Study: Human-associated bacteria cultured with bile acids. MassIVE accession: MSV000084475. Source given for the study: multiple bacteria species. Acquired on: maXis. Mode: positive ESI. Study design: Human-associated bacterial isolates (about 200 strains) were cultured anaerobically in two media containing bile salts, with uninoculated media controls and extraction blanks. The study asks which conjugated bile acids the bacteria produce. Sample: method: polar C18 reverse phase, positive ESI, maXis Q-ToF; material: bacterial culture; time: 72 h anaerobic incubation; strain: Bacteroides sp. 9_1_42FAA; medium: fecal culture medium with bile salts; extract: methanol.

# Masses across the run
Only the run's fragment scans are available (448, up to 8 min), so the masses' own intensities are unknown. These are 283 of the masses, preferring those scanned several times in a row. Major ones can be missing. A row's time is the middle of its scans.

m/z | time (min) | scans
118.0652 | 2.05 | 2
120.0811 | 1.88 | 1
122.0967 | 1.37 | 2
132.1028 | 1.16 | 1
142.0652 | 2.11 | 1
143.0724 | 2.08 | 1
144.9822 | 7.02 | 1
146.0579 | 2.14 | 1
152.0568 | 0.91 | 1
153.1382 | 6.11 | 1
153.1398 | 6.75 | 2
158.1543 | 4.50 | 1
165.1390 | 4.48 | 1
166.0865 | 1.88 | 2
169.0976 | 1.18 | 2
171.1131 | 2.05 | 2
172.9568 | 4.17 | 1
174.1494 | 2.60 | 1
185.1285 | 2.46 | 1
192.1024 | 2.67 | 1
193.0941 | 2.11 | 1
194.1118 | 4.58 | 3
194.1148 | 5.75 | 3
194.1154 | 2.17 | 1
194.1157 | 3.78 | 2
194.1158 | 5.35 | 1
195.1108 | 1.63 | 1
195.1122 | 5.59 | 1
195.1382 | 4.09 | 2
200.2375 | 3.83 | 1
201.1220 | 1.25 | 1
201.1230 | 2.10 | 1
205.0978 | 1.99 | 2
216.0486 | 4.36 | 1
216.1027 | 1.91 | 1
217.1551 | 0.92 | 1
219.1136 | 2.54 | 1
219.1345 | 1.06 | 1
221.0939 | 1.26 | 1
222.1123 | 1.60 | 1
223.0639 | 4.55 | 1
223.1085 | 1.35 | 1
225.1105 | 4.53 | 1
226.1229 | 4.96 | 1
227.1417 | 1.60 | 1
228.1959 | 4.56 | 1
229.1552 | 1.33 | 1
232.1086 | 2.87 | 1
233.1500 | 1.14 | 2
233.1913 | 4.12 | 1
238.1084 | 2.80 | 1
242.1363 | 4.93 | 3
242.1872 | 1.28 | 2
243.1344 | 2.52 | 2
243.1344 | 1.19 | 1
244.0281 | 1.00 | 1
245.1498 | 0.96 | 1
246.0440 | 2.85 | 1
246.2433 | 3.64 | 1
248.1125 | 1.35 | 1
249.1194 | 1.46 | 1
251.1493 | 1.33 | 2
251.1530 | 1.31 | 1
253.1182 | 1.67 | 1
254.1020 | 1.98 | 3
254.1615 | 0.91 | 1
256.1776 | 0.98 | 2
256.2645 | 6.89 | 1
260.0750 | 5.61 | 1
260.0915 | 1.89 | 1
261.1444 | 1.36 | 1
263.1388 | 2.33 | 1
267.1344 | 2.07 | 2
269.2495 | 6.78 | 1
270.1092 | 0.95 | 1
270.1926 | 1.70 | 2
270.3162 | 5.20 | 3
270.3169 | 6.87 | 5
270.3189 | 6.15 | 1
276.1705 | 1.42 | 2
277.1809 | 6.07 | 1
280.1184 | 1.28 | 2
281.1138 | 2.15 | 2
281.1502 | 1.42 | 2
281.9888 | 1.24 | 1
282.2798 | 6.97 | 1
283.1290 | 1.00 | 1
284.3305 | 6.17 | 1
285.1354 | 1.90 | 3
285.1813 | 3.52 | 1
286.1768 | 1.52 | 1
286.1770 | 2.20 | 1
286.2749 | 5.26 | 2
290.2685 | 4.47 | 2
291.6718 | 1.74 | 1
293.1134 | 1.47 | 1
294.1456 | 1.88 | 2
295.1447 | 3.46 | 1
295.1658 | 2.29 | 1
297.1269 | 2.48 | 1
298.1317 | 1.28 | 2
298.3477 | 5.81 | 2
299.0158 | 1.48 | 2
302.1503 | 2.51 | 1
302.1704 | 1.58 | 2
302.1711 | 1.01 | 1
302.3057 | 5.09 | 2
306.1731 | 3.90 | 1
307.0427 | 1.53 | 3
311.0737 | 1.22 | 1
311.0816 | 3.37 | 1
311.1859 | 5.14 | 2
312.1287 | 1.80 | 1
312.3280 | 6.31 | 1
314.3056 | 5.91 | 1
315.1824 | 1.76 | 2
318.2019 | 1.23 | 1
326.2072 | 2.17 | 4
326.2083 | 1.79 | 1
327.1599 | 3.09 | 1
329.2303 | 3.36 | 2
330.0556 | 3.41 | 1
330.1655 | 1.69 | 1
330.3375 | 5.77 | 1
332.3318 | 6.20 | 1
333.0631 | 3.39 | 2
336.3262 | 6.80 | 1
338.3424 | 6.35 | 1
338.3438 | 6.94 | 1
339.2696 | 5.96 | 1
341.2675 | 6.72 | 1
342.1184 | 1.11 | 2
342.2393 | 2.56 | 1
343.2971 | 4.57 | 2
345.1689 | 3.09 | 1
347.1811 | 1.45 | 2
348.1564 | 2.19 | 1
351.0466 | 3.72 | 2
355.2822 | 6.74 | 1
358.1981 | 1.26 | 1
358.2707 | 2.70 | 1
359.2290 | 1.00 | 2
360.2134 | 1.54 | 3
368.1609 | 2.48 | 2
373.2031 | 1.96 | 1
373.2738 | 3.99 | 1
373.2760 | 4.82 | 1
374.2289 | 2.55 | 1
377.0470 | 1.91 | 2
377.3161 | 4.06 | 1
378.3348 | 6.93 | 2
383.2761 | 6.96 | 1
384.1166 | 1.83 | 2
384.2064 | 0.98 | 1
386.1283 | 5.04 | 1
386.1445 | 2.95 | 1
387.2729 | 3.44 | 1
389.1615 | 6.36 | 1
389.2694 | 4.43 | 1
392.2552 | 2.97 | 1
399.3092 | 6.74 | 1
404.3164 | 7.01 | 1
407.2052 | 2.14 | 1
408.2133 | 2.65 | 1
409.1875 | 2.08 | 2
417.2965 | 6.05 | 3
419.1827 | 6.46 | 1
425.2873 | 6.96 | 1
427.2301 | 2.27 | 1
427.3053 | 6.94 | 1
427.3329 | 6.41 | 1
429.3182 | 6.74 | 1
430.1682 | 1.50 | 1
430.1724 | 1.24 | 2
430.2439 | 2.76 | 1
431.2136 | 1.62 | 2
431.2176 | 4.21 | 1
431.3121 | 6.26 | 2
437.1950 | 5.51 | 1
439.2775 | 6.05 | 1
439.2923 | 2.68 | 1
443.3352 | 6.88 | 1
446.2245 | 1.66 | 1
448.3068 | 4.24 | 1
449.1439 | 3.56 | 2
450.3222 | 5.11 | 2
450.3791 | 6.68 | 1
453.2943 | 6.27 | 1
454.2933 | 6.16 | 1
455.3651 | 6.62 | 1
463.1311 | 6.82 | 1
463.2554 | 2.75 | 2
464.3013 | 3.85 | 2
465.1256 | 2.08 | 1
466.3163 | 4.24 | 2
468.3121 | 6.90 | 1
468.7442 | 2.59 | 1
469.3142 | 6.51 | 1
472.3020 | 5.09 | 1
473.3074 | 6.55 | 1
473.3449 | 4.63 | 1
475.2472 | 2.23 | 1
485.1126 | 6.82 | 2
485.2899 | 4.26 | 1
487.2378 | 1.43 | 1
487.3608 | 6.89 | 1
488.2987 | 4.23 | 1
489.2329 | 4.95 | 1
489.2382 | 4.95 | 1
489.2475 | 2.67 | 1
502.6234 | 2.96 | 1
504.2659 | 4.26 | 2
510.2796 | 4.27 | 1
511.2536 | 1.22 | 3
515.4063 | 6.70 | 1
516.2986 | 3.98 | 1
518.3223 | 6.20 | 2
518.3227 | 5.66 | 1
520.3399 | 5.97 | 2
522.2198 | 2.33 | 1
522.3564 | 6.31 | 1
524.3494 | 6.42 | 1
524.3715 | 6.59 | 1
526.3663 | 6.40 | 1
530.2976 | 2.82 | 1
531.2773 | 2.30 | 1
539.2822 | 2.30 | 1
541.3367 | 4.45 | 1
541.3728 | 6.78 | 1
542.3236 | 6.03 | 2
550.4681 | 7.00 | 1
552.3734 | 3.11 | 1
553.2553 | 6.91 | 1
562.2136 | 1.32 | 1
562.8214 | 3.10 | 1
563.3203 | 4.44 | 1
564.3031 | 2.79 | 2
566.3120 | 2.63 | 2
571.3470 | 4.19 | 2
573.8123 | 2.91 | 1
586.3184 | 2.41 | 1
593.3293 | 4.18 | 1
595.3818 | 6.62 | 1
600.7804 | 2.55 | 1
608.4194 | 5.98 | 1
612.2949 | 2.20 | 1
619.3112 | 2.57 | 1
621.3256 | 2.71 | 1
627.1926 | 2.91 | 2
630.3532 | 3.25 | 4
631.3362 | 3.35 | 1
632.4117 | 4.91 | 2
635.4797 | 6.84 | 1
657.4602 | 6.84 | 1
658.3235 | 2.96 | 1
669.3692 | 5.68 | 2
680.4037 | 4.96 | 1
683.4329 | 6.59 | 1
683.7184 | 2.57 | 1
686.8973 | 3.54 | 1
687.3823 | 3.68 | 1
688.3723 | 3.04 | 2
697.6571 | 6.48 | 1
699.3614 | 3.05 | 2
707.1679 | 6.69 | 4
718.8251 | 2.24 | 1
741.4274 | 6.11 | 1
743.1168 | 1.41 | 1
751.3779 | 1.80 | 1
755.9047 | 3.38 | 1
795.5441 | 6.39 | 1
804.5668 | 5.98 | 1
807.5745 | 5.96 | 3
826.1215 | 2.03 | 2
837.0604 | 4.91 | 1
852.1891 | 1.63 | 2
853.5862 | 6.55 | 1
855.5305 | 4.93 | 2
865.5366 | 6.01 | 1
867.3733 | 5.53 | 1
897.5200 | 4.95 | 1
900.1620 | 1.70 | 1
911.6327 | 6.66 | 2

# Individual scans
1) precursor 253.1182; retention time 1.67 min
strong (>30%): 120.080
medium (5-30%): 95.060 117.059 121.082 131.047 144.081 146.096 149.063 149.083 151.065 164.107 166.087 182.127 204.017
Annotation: [M+H]+ of C12H16N2O4; a weak lead is Ser-phe, NC(CO)C(=O)NC(Cc1ccccc1)C(=O)O or something close to it. (p = 0.56). Likely class: Carboxylic acids and derivatives.
Annotated peaks:
m/z 95.060 C5H7N2+ loss of C7H10O4
m/z 120.080 C8H10N+ loss of C4H7NO4
m/z 144.081 C10H10N+ loss of C2H7NO4
m/z 146.096 C10H12N+ loss of C2H5NO4
m/z 164.107 C10H14NO+ loss of C2H3NO3
Structure candidates for C12H16N2O4 [M+H]+, most likely first:
Ser-phe, NC(CO)C(=O)NC(Cc1ccccc1)C(=O)O (0.11)
other (0.89)

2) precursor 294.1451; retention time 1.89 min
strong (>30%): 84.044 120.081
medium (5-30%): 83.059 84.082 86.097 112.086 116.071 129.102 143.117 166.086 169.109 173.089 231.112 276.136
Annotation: [M+H]+ of C14H19N3O4; probably Gln-Phe, NC(=O)CCC(N)C(=O)NC(Cc1ccccc1)C(=O)O or a near isomer. (p = 0.71). Likely class: Carboxylic acids and derivatives.
Annotated peaks:
m/z 84.044 C4H6NO+
m/z 84.082 C5H10N+
m/z 86.097 C5H12N+
m/z 116.071 C5H10NO2+ loss of C9H10N2O2
m/z 120.081 C8H10N+ loss of C6H10N2O4
m/z 129.102 C6H13N2O+ loss of C8H7NO3
m/z 166.086 C9H12NO2+ loss of C5H8N2O2
m/z 231.112 C13H15N2O2+ loss of CH5NO2
m/z 276.136 C14H18N3O3+ loss of H2O

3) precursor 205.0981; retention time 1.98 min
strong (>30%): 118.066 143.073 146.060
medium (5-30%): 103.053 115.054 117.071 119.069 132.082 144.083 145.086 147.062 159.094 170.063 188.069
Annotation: Likely Tryptophan, NC(Cc1c[nH]c2ccccc12)C(=O)O (C11H12N2O2, [M+H]+). (p = 0.79). Likely class: Indoles and derivatives. A better scan would help confirm this.
Annotated peaks:
m/z 115.054 C9H7+ loss of C2H6N2O2
m/z 117.071 C9H9+ loss of C2H4N2O2
m/z 118.066 C8H8N+ loss of C3H5NO2
m/z 143.073 C10H9N+•
m/z 146.060 C9H8NO+ loss of C2H5NO
Structure candidates for C11H12N2O2 [M+H]+, most likely first:
Tryptophan, NC(Cc1c[nH]c2ccccc12)C(=O)O (0.79)
other (0.21)

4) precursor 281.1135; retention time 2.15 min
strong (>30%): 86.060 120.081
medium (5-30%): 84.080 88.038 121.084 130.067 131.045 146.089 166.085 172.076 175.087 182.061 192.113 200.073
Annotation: [M+H]+ of C13H16N2O5; a weak lead is Asp-Phe, NC(CC(=O)O)C(=O)NC(Cc1ccccc1)C(=O)O or something close to it. (p = 0.56). Likely class: Carboxylic acids and derivatives.
Annotated peaks:
m/z 84.080 C5H10N+ loss of C8H7NO5
m/z 86.060 C4H8NO+ loss of C9H9NO4
m/z 120.081 C8H10N+ loss of C5H7NO5
m/z 131.045 C4H7N2O3+ loss of C9H10O2
m/z 166.085 C9H12NO2+ loss of C4H5NO3
m/z 172.076 C11H10NO+ loss of C2H7NO4
m/z 175.087 C10H11N2O+ loss of C3H6O4
m/z 182.061 C12H8NO+

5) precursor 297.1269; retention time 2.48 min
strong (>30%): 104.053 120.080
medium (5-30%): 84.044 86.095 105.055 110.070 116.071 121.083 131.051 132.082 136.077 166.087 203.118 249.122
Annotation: [M+H]+ of C14H20N2O3S; probably H-Met-Phe-OH, CSCCC(N)C(=O)NC(Cc1ccccc1)C(=O)O or a near isomer. (p = 0.78). Likely class: Carboxylic acids and derivatives.
Annotated peaks:
m/z 84.044 C4H6NO+
m/z 104.053 C4H10NS+ loss of C10H11NO3
m/z 116.071 C5H10NO2+ loss of C9H11NOS
m/z 120.080 C8H10N+ loss of C6H11NO3S
m/z 132.082 C9H10N+ loss of C5H11NO3S
m/z 166.087 C9H12NO2+ loss of C5H9NOS
m/z 203.118 C12H15N2O+ loss of C2H6O2S
Structure candidates for C14H20N2O3S [M+H]+, most likely first:
H-Met-Phe-OH, CSCCC(N)C(=O)NC(Cc1ccccc1)C(=O)O (0.45)
other (0.55)

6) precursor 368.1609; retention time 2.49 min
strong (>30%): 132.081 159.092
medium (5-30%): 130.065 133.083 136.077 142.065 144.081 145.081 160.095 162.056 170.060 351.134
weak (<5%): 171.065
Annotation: [M+H]+ of C20H21N3O4; probably Tryptophyltyrosine, NC(Cc1c[nH]c2ccccc12)C(=O)NC(Cc1ccc(O)cc1)C(=O)O or a near isomer. (p = 0.70). Likely class: Carboxylic acids and derivatives.
Annotated peaks:
m/z 130.065 C9H8N+
m/z 132.081 C9H10N+
m/z 136.077 C8H10NO+
m/z 142.065 C10H8N+
m/z 144.081 C10H10N+
m/z 159.092 C10H11N2+
m/z 162.056 C9H8NO2+
m/z 170.060 C11H8NO+ loss of C9H14N2O3
m/z 351.134 C20H19N2O4+ loss of NH3

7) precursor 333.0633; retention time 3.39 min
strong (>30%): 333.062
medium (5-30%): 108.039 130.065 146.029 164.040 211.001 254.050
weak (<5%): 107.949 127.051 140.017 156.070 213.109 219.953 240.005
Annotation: Tentatively Sulfadimethoxine, COc1cc(NS(=O)(=O)c2ccc(N)cc2)nc(OC)n1 (C12H14N4O4S, [M+Na]+). (p = 0.51). Likely class: Benzene and substituted derivatives. Another ion of the same compound would help confirm this.
Annotated peaks:
m/z 130.065 C9H8N+
m/z 140.017 C6H6NOS+ loss of C6H8N3NaO3
m/z 164.040 C8H8N2S+•
m/z 240.005 C6H7N3NaO4S+ loss of C6H7N
m/z 333.062 C12H14N4NaO4S+ precursor

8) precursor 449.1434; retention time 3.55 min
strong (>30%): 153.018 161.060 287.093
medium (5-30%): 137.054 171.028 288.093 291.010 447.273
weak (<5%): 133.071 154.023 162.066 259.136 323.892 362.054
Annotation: [M+H]+ of C22H24O10; a weak lead is Isosakuranin, COc1ccc(C2CC(=O)c3c(O)cc(OC4OC(CO)C(O)C(O)C4O)cc3O2)cc1 or something close to it. A better scan would help confirm this. (p = 0.59).
Annotated peaks:
m/z 153.018 C7H5O4+
m/z 161.060 C10H9O2+
m/z 171.028 C7H7O5+
m/z 287.093 C16H15O5+ loss of C6H10O5
Structure candidates for C22H24O10 [M+H]+, most likely first:
Isosakuranin, COc1ccc(C2CC(=O)c3c(O)cc(OC4OC(CO)C(O)C(O)C4O)cc3O2)cc1 (0.19)
other (0.81)

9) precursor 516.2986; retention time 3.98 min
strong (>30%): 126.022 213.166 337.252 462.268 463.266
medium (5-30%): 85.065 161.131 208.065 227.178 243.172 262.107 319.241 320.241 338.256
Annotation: [M+H]+ of C26H45NO7S; probably Taurocholic acid, CC(CCC(=O)NCCS(=O)(=O)O)C1CCC2C3C(O)CC4CC(O)CCC4(C)C3CC(O)C12C or a near isomer. (p = 0.82). Likely class: Steroids and steroid derivatives.
Annotated peaks:
m/z 85.065 C5H9O+
m/z 126.022 C2H8NO3S+
m/z 208.065 C7H14NO4S+
m/z 213.166 C13H25S+
m/z 227.178 C17H23+
m/z 262.107 C14H16NO4+
m/z 319.241 C24H31+
m/z 320.241 C20H34NS+ loss of C6H12O7
m/z 337.252 C24H33O+
m/z 462.268 C26H40NO4S+ loss of 3 H2O
Structure candidates for C26H45NO7S [M+H]+, most likely first:
Taurocholic acid, CC(CCC(=O)NCCS(=O)(=O)O)C1CCC2C3C(O)CC4CC(O)CCC4(C)C3CC(O)C12C (0.28)
taurohyocholic acid, CC(CCC(=O)NCCS(=O)(=O)O)C1CCC2C3C(O)C(O)C4CC(O)CCC4(C)C3CCC12C (0.13)
CC(CCC(=O)NCCS(=O)(=O)O)C1CCC2C3(O)CCC4CC(O)CCC4(C)C3CC(O)C12C (0.10)
CC(CCC(=O)NCCS(=O)(=O)O)C1CCC2C3C(O)CC4CC(O)CCC4(C)C3C(O)CC12C (0.05)
other (0.44)

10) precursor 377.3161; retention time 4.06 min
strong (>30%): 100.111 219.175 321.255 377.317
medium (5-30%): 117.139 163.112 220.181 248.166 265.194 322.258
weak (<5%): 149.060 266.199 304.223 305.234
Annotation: Likely CC(C)(C)c1cc(CCC(=O)NCCCCCCN)cc(C(C)(C)C)c1O (C23H40N2O2, [M+H]+). (p = 0.78). Likely class: Benzene and substituted derivatives.
Annotated peaks:
m/z 100.111 C6H14N+
m/z 117.139 C6H17N2+
m/z 163.112 C11H15O+
m/z 219.175 C15H23O+ loss of C8H18N2O
m/z 248.166 C15H22NO2+ loss of C8H19N
m/z 321.255 C19H33N2O2+ loss of C4H8
m/z 377.317 C23H41N2O2+ precursor
Structure candidates for C23H40N2O2 [M+H]+, most likely first:
CC(C)(C)c1cc(CCC(=O)NCCCCCCN)cc(C(C)(C)C)c1O (0.78)
other (0.22)

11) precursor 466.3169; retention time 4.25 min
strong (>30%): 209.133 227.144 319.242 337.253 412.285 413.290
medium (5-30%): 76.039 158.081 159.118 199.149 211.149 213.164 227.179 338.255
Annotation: Putatively glycocholic acid (C26H43NO6, [M+H]+): CC(CCC(O)=NCC(=O)O)C1CCC2C3C(O)CC4CC(O)CCC4(C)C3CC(O)C12C. (Lipids and lipid-like molecules / Steroids and steroid derivatives).
Annotated peaks:
m/z 158.081 C7H12NO3+
m/z 199.149 C15H19+
m/z 209.133 C16H17+
m/z 211.149 C16H19+
m/z 213.164 C16H21+
m/z 227.179 C17H23+
m/z 319.242 C24H31+
m/z 337.253 C24H33O+
m/z 412.285 C26H38NO3+ loss of 3 H2O

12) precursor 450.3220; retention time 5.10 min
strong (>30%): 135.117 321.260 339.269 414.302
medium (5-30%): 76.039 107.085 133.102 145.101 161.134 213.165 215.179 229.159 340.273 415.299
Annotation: [M+H]+ of C26H43NO5: Glycoursodeoxycholic acid, CC(CCC(=O)NCC(=O)O)C1CCC2C3C(O)CC4CC(O)CCC4(C)C3CCC12C, or an isomer much like it. (p = 0.96). Likely class: Steroids and steroid derivatives.
Annotated peaks:
m/z 76.039 C2H6NO2+
m/z 107.085 C8H11+
m/z 133.102 C10H13+
m/z 135.117 C10H15+
m/z 145.101 C11H13+
m/z 213.165 C16H21+
m/z 215.179 C16H23+
m/z 229.159 C16H21O+
m/z 339.269 C24H35O+
m/z 414.302 C26H40NO3+ loss of 2 H2O
Structure candidates for C26H43NO5 [M+H]+, most likely first:
Glycoursodeoxycholic acid, CC(CCC(=O)NCC(=O)O)C1CCC2C3C(O)CC4CC(O)CCC4(C)C3CCC12C (0.35)
glycodeoxycholic acid, CC(CCC(=O)NCC(=O)O)C1CCC2C3CCC4CC(O)CCC4(C)C3CC(O)C12C (0.10)
Glycohyodeoxycholic acid, CC(CCC(=O)NCC(=O)O)C1CCC2C3CC(O)C4CC(O)CCC4(C)C3CCC12C (0.05)
other (0.50)

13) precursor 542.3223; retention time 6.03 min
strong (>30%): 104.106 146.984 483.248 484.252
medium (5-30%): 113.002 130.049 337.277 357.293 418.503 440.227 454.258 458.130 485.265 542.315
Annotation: Probably LPC 18:2, C26H50NO7P, as [M+Na]+. Another ion of the same compound would help confirm this. (p = 0.83).
Annotated peaks:
m/z 104.106 C5H14NO+
m/z 130.049 C5H8NO3+
m/z 146.984 C4H4O4P+
m/z 337.277 C24H35N+•
m/z 483.248 C23H41NaO7P+ loss of C3H9N
m/z 485.265 C23H43NaO7P+ loss of C3H7N
m/z 542.315 C26H50NNaO7P+ precursor

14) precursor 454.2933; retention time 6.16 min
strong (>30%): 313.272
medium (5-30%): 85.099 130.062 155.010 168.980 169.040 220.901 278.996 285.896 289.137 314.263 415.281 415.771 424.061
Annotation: lysophosphatidylethanolamine; LPE 16:0; C21H44NO7P; [M+H]+. Branching and the place of the chain on the backbone are not determined.
Annotated peaks:
m/z 155.010 C3H8O5P+
m/z 313.272 C19H37O3+ loss of C2H8NO4P
m/z 415.281 C19H44O7P+ loss of C2HN

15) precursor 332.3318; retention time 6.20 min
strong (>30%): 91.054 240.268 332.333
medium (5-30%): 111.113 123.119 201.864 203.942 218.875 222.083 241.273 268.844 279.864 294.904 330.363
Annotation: [M]+ of C23H42N; a weak lead is Benzyl-dimethyl-tetradecylammonium, CCCCCCCCCCCCCC[N+](C)(C)Cc1ccccc1 or something close to it. (p = 0.56). Likely class: Benzene and substituted derivatives.
Annotated peaks:
m/z 91.054 C7H7+
m/z 240.268 C16H34N+ loss of C7H8
m/z 332.333 C23H42N+ precursor

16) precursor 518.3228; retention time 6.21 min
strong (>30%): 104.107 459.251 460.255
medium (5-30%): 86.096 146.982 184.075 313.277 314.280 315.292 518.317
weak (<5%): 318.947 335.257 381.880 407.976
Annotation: [M+Na]+ of C24H50NO7P. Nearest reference: LPC 16:0; the fit is partial. Class: lysophosphatidylcholine.
Annotated peaks:
m/z 86.096 C5H12N+
m/z 104.107 C5H14NO+
m/z 146.982 C2H5NaO4P+
m/z 313.277 C22H35N+•
m/z 459.251 C21H41NaO7P+ loss of C3H9N
m/z 518.317 C24H50NNaO7P+ precursor

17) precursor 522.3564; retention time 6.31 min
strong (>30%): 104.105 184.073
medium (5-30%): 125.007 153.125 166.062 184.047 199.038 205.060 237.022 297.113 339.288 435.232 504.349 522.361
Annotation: lysophosphatidylcholine; LPC 18:1; C26H52NO7P; [M+H]+. The chain is known only by its carbons and double bonds.
Annotated peaks:
m/z 166.062 C5H13NO3P+
m/z 184.073 C5H15NO4P+
m/z 339.288 C21H39O3+ loss of C5H14NO4P
m/z 522.361 C26H53NO7P+ precursor

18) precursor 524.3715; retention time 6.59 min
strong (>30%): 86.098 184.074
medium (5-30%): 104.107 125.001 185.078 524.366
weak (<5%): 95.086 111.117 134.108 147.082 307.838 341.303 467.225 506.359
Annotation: [M+H]+ of LPC 18:0, C26H54NO7P (rule-based lipid annotation). The spectrum gives chain length, not branching or attachment site.
Annotated peaks:
m/z 104.107 C5H14NO+
m/z 111.117 C8H15+
m/z 125.001 C2H6O4P+
m/z 184.074 C5H15NO4P+
m/z 341.303 C21H41O3+ loss of C5H14NO4P
m/z 506.359 C26H53NO6P+ loss of H2O
m/z 524.366 C26H55NO7P+ precursor

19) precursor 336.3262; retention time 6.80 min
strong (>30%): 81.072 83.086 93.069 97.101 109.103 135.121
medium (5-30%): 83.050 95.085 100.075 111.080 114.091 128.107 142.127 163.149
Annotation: Tentatively the lipid FA 22:2 amide (C22H41NO, [M+H]+).

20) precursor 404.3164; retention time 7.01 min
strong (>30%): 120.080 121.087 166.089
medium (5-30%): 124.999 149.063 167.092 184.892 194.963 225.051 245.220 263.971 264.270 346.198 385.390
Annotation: [M+H]+ of C25H41NO3; a weak lead is Phe-C16:0, CCCCCCCCCCCCCCCC(=O)NC(Cc1ccccc1)C(=O)O or something close to it. A better scan would help confirm this. (p = 0.69).
Annotated peaks:
m/z 120.080 C8H10N+
m/z 121.087 C5H13O3+
Structure candidates for C25H41NO3 [M+H]+, most likely first:
Phe-C16:0, CCCCCCCCCCCCCCCC(=O)NC(Cc1ccccc1)C(=O)O (0.40)
other (0.60)

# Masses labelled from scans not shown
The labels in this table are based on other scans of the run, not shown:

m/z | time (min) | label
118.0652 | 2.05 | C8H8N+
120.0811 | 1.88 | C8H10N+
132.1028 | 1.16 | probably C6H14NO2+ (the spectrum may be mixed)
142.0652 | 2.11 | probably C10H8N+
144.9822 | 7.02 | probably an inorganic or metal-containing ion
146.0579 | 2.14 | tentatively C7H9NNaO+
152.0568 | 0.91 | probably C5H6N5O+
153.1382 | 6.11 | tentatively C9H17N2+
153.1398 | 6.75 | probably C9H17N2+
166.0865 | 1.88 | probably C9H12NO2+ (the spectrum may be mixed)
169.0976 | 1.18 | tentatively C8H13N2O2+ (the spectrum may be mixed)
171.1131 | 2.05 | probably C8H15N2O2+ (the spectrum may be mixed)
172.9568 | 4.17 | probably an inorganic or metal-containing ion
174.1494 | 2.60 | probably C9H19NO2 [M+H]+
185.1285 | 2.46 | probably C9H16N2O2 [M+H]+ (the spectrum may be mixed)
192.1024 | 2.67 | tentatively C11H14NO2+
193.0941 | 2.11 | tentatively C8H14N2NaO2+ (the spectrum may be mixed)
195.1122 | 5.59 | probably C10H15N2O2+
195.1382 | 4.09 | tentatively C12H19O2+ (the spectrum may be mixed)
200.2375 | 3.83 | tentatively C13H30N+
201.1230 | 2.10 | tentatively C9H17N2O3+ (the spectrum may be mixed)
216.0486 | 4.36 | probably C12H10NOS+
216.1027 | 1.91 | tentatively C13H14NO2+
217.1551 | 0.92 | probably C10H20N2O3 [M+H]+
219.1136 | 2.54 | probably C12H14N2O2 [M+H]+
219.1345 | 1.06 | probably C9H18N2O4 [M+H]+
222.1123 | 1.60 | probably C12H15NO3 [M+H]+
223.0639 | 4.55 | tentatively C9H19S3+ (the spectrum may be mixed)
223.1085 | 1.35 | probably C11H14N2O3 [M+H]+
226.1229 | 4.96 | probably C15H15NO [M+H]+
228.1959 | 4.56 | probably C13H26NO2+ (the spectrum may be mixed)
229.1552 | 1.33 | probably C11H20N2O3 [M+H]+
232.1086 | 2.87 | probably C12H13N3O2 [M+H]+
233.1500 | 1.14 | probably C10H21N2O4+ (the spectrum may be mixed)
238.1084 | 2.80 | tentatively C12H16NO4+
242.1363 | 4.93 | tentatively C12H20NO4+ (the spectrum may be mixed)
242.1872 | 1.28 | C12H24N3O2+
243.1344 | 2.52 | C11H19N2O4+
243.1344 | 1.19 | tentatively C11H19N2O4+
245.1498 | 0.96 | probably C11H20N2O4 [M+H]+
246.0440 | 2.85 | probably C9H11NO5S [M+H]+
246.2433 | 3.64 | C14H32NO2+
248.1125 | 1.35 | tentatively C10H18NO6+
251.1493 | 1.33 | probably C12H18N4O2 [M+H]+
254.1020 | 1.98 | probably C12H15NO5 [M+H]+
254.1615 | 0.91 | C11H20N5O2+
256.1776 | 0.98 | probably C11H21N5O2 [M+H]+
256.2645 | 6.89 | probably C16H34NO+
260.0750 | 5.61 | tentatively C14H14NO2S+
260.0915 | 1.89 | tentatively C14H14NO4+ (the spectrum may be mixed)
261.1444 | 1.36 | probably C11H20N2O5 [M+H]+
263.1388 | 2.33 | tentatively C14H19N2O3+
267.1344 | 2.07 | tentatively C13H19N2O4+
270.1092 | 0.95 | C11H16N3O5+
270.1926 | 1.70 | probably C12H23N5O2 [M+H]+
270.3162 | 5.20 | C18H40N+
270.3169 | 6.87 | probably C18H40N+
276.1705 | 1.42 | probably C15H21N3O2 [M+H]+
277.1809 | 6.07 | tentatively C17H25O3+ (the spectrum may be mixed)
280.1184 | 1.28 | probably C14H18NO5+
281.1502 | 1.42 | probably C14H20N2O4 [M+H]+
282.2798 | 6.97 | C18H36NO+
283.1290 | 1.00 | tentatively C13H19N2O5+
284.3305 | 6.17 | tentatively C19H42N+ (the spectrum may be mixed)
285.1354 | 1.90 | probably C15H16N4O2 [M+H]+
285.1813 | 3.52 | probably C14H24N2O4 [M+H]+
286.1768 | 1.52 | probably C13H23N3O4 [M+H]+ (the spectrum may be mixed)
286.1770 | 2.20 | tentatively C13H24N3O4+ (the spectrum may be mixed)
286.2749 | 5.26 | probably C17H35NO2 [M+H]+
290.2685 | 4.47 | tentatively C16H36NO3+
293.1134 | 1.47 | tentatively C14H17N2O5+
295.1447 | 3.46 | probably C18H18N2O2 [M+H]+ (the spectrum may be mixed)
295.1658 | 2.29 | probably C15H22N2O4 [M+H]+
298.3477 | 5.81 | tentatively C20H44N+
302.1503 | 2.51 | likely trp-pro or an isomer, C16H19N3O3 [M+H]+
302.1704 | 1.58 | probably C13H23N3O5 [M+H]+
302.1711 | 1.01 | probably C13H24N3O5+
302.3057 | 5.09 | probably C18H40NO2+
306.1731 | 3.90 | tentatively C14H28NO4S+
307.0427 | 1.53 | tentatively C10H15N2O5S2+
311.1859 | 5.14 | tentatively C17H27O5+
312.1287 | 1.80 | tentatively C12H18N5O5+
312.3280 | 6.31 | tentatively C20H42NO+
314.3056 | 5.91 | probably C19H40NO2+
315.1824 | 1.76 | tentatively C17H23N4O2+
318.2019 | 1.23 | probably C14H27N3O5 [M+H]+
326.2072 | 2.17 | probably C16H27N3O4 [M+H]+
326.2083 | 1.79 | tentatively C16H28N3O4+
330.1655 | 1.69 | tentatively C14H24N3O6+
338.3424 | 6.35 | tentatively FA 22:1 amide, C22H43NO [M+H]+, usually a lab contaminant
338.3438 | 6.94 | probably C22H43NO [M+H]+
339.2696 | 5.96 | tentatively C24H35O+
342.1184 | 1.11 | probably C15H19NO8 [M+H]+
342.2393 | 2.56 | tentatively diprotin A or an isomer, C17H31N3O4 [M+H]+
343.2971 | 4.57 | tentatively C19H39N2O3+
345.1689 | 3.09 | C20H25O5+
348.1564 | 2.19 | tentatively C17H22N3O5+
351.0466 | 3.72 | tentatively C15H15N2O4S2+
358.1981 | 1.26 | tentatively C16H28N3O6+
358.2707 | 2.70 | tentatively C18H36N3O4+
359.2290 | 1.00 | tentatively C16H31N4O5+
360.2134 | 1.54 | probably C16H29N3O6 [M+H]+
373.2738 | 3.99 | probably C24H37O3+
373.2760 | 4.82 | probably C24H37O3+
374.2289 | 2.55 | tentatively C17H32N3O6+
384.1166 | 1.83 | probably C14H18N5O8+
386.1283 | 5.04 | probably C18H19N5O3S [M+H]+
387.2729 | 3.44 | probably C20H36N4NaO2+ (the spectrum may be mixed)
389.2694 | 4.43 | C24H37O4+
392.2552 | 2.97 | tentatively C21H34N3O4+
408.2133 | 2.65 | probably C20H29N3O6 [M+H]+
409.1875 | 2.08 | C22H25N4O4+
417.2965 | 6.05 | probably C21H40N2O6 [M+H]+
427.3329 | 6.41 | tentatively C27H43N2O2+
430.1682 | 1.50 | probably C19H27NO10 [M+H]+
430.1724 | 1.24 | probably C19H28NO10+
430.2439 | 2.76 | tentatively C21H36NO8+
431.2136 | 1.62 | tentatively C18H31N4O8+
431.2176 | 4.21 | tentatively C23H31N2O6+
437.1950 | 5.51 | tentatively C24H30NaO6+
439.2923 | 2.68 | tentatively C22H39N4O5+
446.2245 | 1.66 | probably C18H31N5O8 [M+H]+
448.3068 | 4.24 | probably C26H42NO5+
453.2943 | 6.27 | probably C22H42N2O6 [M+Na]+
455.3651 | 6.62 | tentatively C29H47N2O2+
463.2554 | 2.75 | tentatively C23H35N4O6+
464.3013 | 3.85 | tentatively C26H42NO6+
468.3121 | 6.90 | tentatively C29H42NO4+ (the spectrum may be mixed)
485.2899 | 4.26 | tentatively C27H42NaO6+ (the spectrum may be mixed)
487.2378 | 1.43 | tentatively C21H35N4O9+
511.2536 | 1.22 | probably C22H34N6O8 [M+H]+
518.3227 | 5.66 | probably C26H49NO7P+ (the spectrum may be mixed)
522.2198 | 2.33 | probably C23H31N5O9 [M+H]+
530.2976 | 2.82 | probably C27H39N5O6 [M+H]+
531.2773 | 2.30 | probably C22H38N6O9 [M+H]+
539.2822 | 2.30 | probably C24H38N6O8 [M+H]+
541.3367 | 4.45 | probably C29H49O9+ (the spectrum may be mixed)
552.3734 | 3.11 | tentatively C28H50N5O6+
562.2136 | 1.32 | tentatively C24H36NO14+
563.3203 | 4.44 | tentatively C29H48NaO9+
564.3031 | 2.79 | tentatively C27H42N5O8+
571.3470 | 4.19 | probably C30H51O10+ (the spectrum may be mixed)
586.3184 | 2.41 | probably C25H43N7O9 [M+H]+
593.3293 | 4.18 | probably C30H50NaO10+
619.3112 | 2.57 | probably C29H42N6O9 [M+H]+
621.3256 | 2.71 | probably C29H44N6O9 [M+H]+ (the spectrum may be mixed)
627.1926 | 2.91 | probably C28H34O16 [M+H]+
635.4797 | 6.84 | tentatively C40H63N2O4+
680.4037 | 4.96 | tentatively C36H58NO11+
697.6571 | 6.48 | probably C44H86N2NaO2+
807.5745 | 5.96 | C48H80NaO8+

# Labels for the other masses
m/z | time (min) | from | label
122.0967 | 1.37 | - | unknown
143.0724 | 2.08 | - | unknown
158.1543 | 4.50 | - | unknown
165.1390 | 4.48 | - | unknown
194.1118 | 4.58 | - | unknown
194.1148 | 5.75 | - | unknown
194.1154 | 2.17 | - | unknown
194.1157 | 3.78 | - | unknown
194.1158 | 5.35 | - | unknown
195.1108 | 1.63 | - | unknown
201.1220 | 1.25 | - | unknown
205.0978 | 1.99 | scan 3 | likely Tryptophan, C11H12N2O2 [M+H]+
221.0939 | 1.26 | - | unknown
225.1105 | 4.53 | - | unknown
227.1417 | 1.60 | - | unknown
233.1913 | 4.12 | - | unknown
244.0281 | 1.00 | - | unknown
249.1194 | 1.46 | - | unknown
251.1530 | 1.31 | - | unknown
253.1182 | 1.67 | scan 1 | tentatively Ser-phe or an isomer, C12H16N2O4 [M+H]+
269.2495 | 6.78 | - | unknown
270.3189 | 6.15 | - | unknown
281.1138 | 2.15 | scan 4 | tentatively Asp-Phe or an isomer, C13H16N2O5 [M+H]+
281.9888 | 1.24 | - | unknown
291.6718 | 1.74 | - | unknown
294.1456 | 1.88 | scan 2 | likely Gln-Phe or an isomer, C14H19N3O4 [M+H]+
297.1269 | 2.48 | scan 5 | likely H-Met-Phe-OH or an isomer, C14H20N2O3S [M+H]+
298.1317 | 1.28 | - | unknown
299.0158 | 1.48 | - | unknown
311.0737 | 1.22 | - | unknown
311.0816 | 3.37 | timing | probably [M+H]+ of the molecule that gives 333.0631 (tentatively Sulfadimethoxine), often an added standard
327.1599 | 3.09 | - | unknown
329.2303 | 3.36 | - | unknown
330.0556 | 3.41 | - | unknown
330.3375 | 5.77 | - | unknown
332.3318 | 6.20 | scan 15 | tentatively Benzyl-dimethyl-tetradecylammonium or an isomer, C23H42N [M]+, usually a lab contaminant
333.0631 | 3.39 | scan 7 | tentatively Sulfadimethoxine, C12H14N4O4S [M+Na]+, often an added standard
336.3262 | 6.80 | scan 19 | tentatively FA 22:2 amide, C22H41NO [M+H]+, usually a lab contaminant
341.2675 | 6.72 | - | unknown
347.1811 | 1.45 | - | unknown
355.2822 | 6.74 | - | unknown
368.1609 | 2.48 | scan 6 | likely Tryptophyltyrosine or an isomer, C20H21N3O4 [M+H]+
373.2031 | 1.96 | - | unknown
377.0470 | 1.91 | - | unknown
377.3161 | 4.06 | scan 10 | likely CC(C)(C)c1cc(CCC(=O)NCCCCCCN)cc(C(C)(C)C)c1O, C23H40N2O2 [M+H]+, usually a lab contaminant
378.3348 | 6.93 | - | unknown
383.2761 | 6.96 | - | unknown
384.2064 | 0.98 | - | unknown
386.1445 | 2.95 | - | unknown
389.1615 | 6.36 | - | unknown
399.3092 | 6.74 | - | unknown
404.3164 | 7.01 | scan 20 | tentatively Phe-C16:0 or an isomer, C25H41NO3 [M+H]+
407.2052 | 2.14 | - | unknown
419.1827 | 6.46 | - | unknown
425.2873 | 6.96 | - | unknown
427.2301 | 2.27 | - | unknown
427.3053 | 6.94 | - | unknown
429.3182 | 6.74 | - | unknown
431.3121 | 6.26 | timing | probably [M+H]+ of the molecule that gives 453.2943 (C22H42N2O6)
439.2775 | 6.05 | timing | probably [M+Na]+ of the molecule that gives 417.2965 (C21H40N2O6)
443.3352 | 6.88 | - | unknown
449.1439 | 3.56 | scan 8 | tentatively Isosakuranin or an isomer, C22H24O10 [M+H]+
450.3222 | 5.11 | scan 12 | Glycoursodeoxycholic acid or an isomer, C26H43NO5 [M+H]+
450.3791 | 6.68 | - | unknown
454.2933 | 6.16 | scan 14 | LPE 16:0, C21H44NO7P [M+H]+
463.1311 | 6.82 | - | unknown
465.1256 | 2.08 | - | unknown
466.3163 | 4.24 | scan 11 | putatively glycocholic acid, C26H43NO6 [M+H]+
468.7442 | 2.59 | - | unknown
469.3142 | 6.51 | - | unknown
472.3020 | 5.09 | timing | probably [M+Na]+ of the molecule that gives 450.3222 (Glycoursodeoxycholic acid or an isomer)
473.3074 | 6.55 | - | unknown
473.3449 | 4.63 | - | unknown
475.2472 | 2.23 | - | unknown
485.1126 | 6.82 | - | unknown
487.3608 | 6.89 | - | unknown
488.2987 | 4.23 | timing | probably [M+Na]+ of the molecule that gives 466.3163 (putatively glycocholic acid)
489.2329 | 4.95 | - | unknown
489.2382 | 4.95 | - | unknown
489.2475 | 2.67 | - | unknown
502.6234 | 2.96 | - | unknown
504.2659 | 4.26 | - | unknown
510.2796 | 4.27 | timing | probably [M+2Na-H]+ of the molecule that gives 466.3163 (putatively glycocholic acid)
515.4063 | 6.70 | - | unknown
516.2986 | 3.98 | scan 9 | likely Taurocholic acid or an isomer, C26H45NO7S [M+H]+
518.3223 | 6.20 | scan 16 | tentatively LPC 16:0 or an isomer, C24H50NO7P [M+Na]+
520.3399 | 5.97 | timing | probably [M+H]+ of the molecule that gives 542.3236 (likely LPC 18:2)
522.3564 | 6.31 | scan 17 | LPC 18:1, C26H52NO7P [M+H]+
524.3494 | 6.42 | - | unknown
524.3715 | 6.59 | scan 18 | LPC 18:0, C26H54NO7P [M+H]+
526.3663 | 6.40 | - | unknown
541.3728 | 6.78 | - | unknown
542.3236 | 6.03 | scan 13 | likely LPC 18:2, C26H50NO7P [M+Na]+
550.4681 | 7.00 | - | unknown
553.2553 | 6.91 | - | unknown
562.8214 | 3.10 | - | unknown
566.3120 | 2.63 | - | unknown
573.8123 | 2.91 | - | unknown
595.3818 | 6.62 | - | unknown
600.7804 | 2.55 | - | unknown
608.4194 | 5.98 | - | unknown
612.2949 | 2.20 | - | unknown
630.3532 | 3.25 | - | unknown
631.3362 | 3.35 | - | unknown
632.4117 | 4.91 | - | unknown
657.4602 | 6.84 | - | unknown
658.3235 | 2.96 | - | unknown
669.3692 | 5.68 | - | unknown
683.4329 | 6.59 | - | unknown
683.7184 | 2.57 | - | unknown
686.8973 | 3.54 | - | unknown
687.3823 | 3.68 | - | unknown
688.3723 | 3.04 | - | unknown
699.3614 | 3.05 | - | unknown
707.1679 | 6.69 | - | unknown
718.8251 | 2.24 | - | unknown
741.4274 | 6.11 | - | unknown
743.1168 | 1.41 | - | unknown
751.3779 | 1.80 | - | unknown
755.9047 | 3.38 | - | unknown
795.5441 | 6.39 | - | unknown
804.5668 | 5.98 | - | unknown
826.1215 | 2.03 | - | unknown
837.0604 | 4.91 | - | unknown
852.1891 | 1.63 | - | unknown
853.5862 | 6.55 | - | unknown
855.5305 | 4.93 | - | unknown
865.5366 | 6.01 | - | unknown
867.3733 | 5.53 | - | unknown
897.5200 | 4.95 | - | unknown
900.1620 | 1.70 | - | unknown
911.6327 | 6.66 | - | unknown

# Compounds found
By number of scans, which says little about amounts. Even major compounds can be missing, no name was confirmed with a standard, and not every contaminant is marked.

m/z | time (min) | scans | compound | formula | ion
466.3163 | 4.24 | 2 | putatively glycocholic acid | C26H43NO6 | [M+H]+
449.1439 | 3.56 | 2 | tentatively Isosakuranin or an isomer | C22H24O10 | [M+H]+
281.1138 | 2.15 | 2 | tentatively Asp-Phe or an isomer | C13H16N2O5 | [M+H]+
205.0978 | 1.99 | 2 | likely Tryptophan | C11H12N2O2 | [M+H]+
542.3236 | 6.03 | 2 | likely LPC 18:2 | C26H50NO7P | [M+Na]+
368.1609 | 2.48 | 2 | likely Tryptophyltyrosine or an isomer | C20H21N3O4 | [M+H]+
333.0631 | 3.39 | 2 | tentatively Sulfadimethoxine, often an added standard | C12H14N4O4S | [M+Na]+
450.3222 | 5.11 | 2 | Glycoursodeoxycholic acid or an isomer | C26H43NO5 | [M+H]+
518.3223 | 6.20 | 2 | tentatively LPC 16:0 or an isomer | C24H50NO7P | [M+Na]+
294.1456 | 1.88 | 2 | likely Gln-Phe or an isomer | C14H19N3O4 | [M+H]+
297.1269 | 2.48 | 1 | likely H-Met-Phe-OH or an isomer | C14H20N2O3S | [M+H]+
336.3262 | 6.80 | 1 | tentatively FA 22:2 amide, usually a lab contaminant | C22H41NO | [M+H]+
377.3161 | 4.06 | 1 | likely CC(C)(C)c1cc(CCC(=O)NCCCCCCN)cc(C(C)(C)C)c1O, usually a lab contaminant | C23H40N2O2 | [M+H]+
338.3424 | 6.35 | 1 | tentatively FA 22:1 amide, usually a lab contaminant | C22H43NO | [M+H]+
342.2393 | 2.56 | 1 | tentatively diprotin A or an isomer | C17H31N3O4 | [M+H]+
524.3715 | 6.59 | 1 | LPC 18:0 | C26H54NO7P | [M+H]+
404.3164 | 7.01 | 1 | tentatively Phe-C16:0 or an isomer | C25H41NO3 | [M+H]+
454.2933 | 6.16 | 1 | LPE 16:0 | C21H44NO7P | [M+H]+
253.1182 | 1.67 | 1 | tentatively Ser-phe or an isomer | C12H16N2O4 | [M+H]+
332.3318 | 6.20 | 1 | tentatively Benzyl-dimethyl-tetradecylammonium or an isomer, usually a lab contaminant | C23H42N | [M]+
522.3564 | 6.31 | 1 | LPC 18:1 | C26H52NO7P | [M+H]+
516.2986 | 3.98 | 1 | likely Taurocholic acid or an isomer | C26H45NO7S | [M+H]+
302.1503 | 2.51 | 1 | likely trp-pro or an isomer | C16H19N3O3 | [M+H]+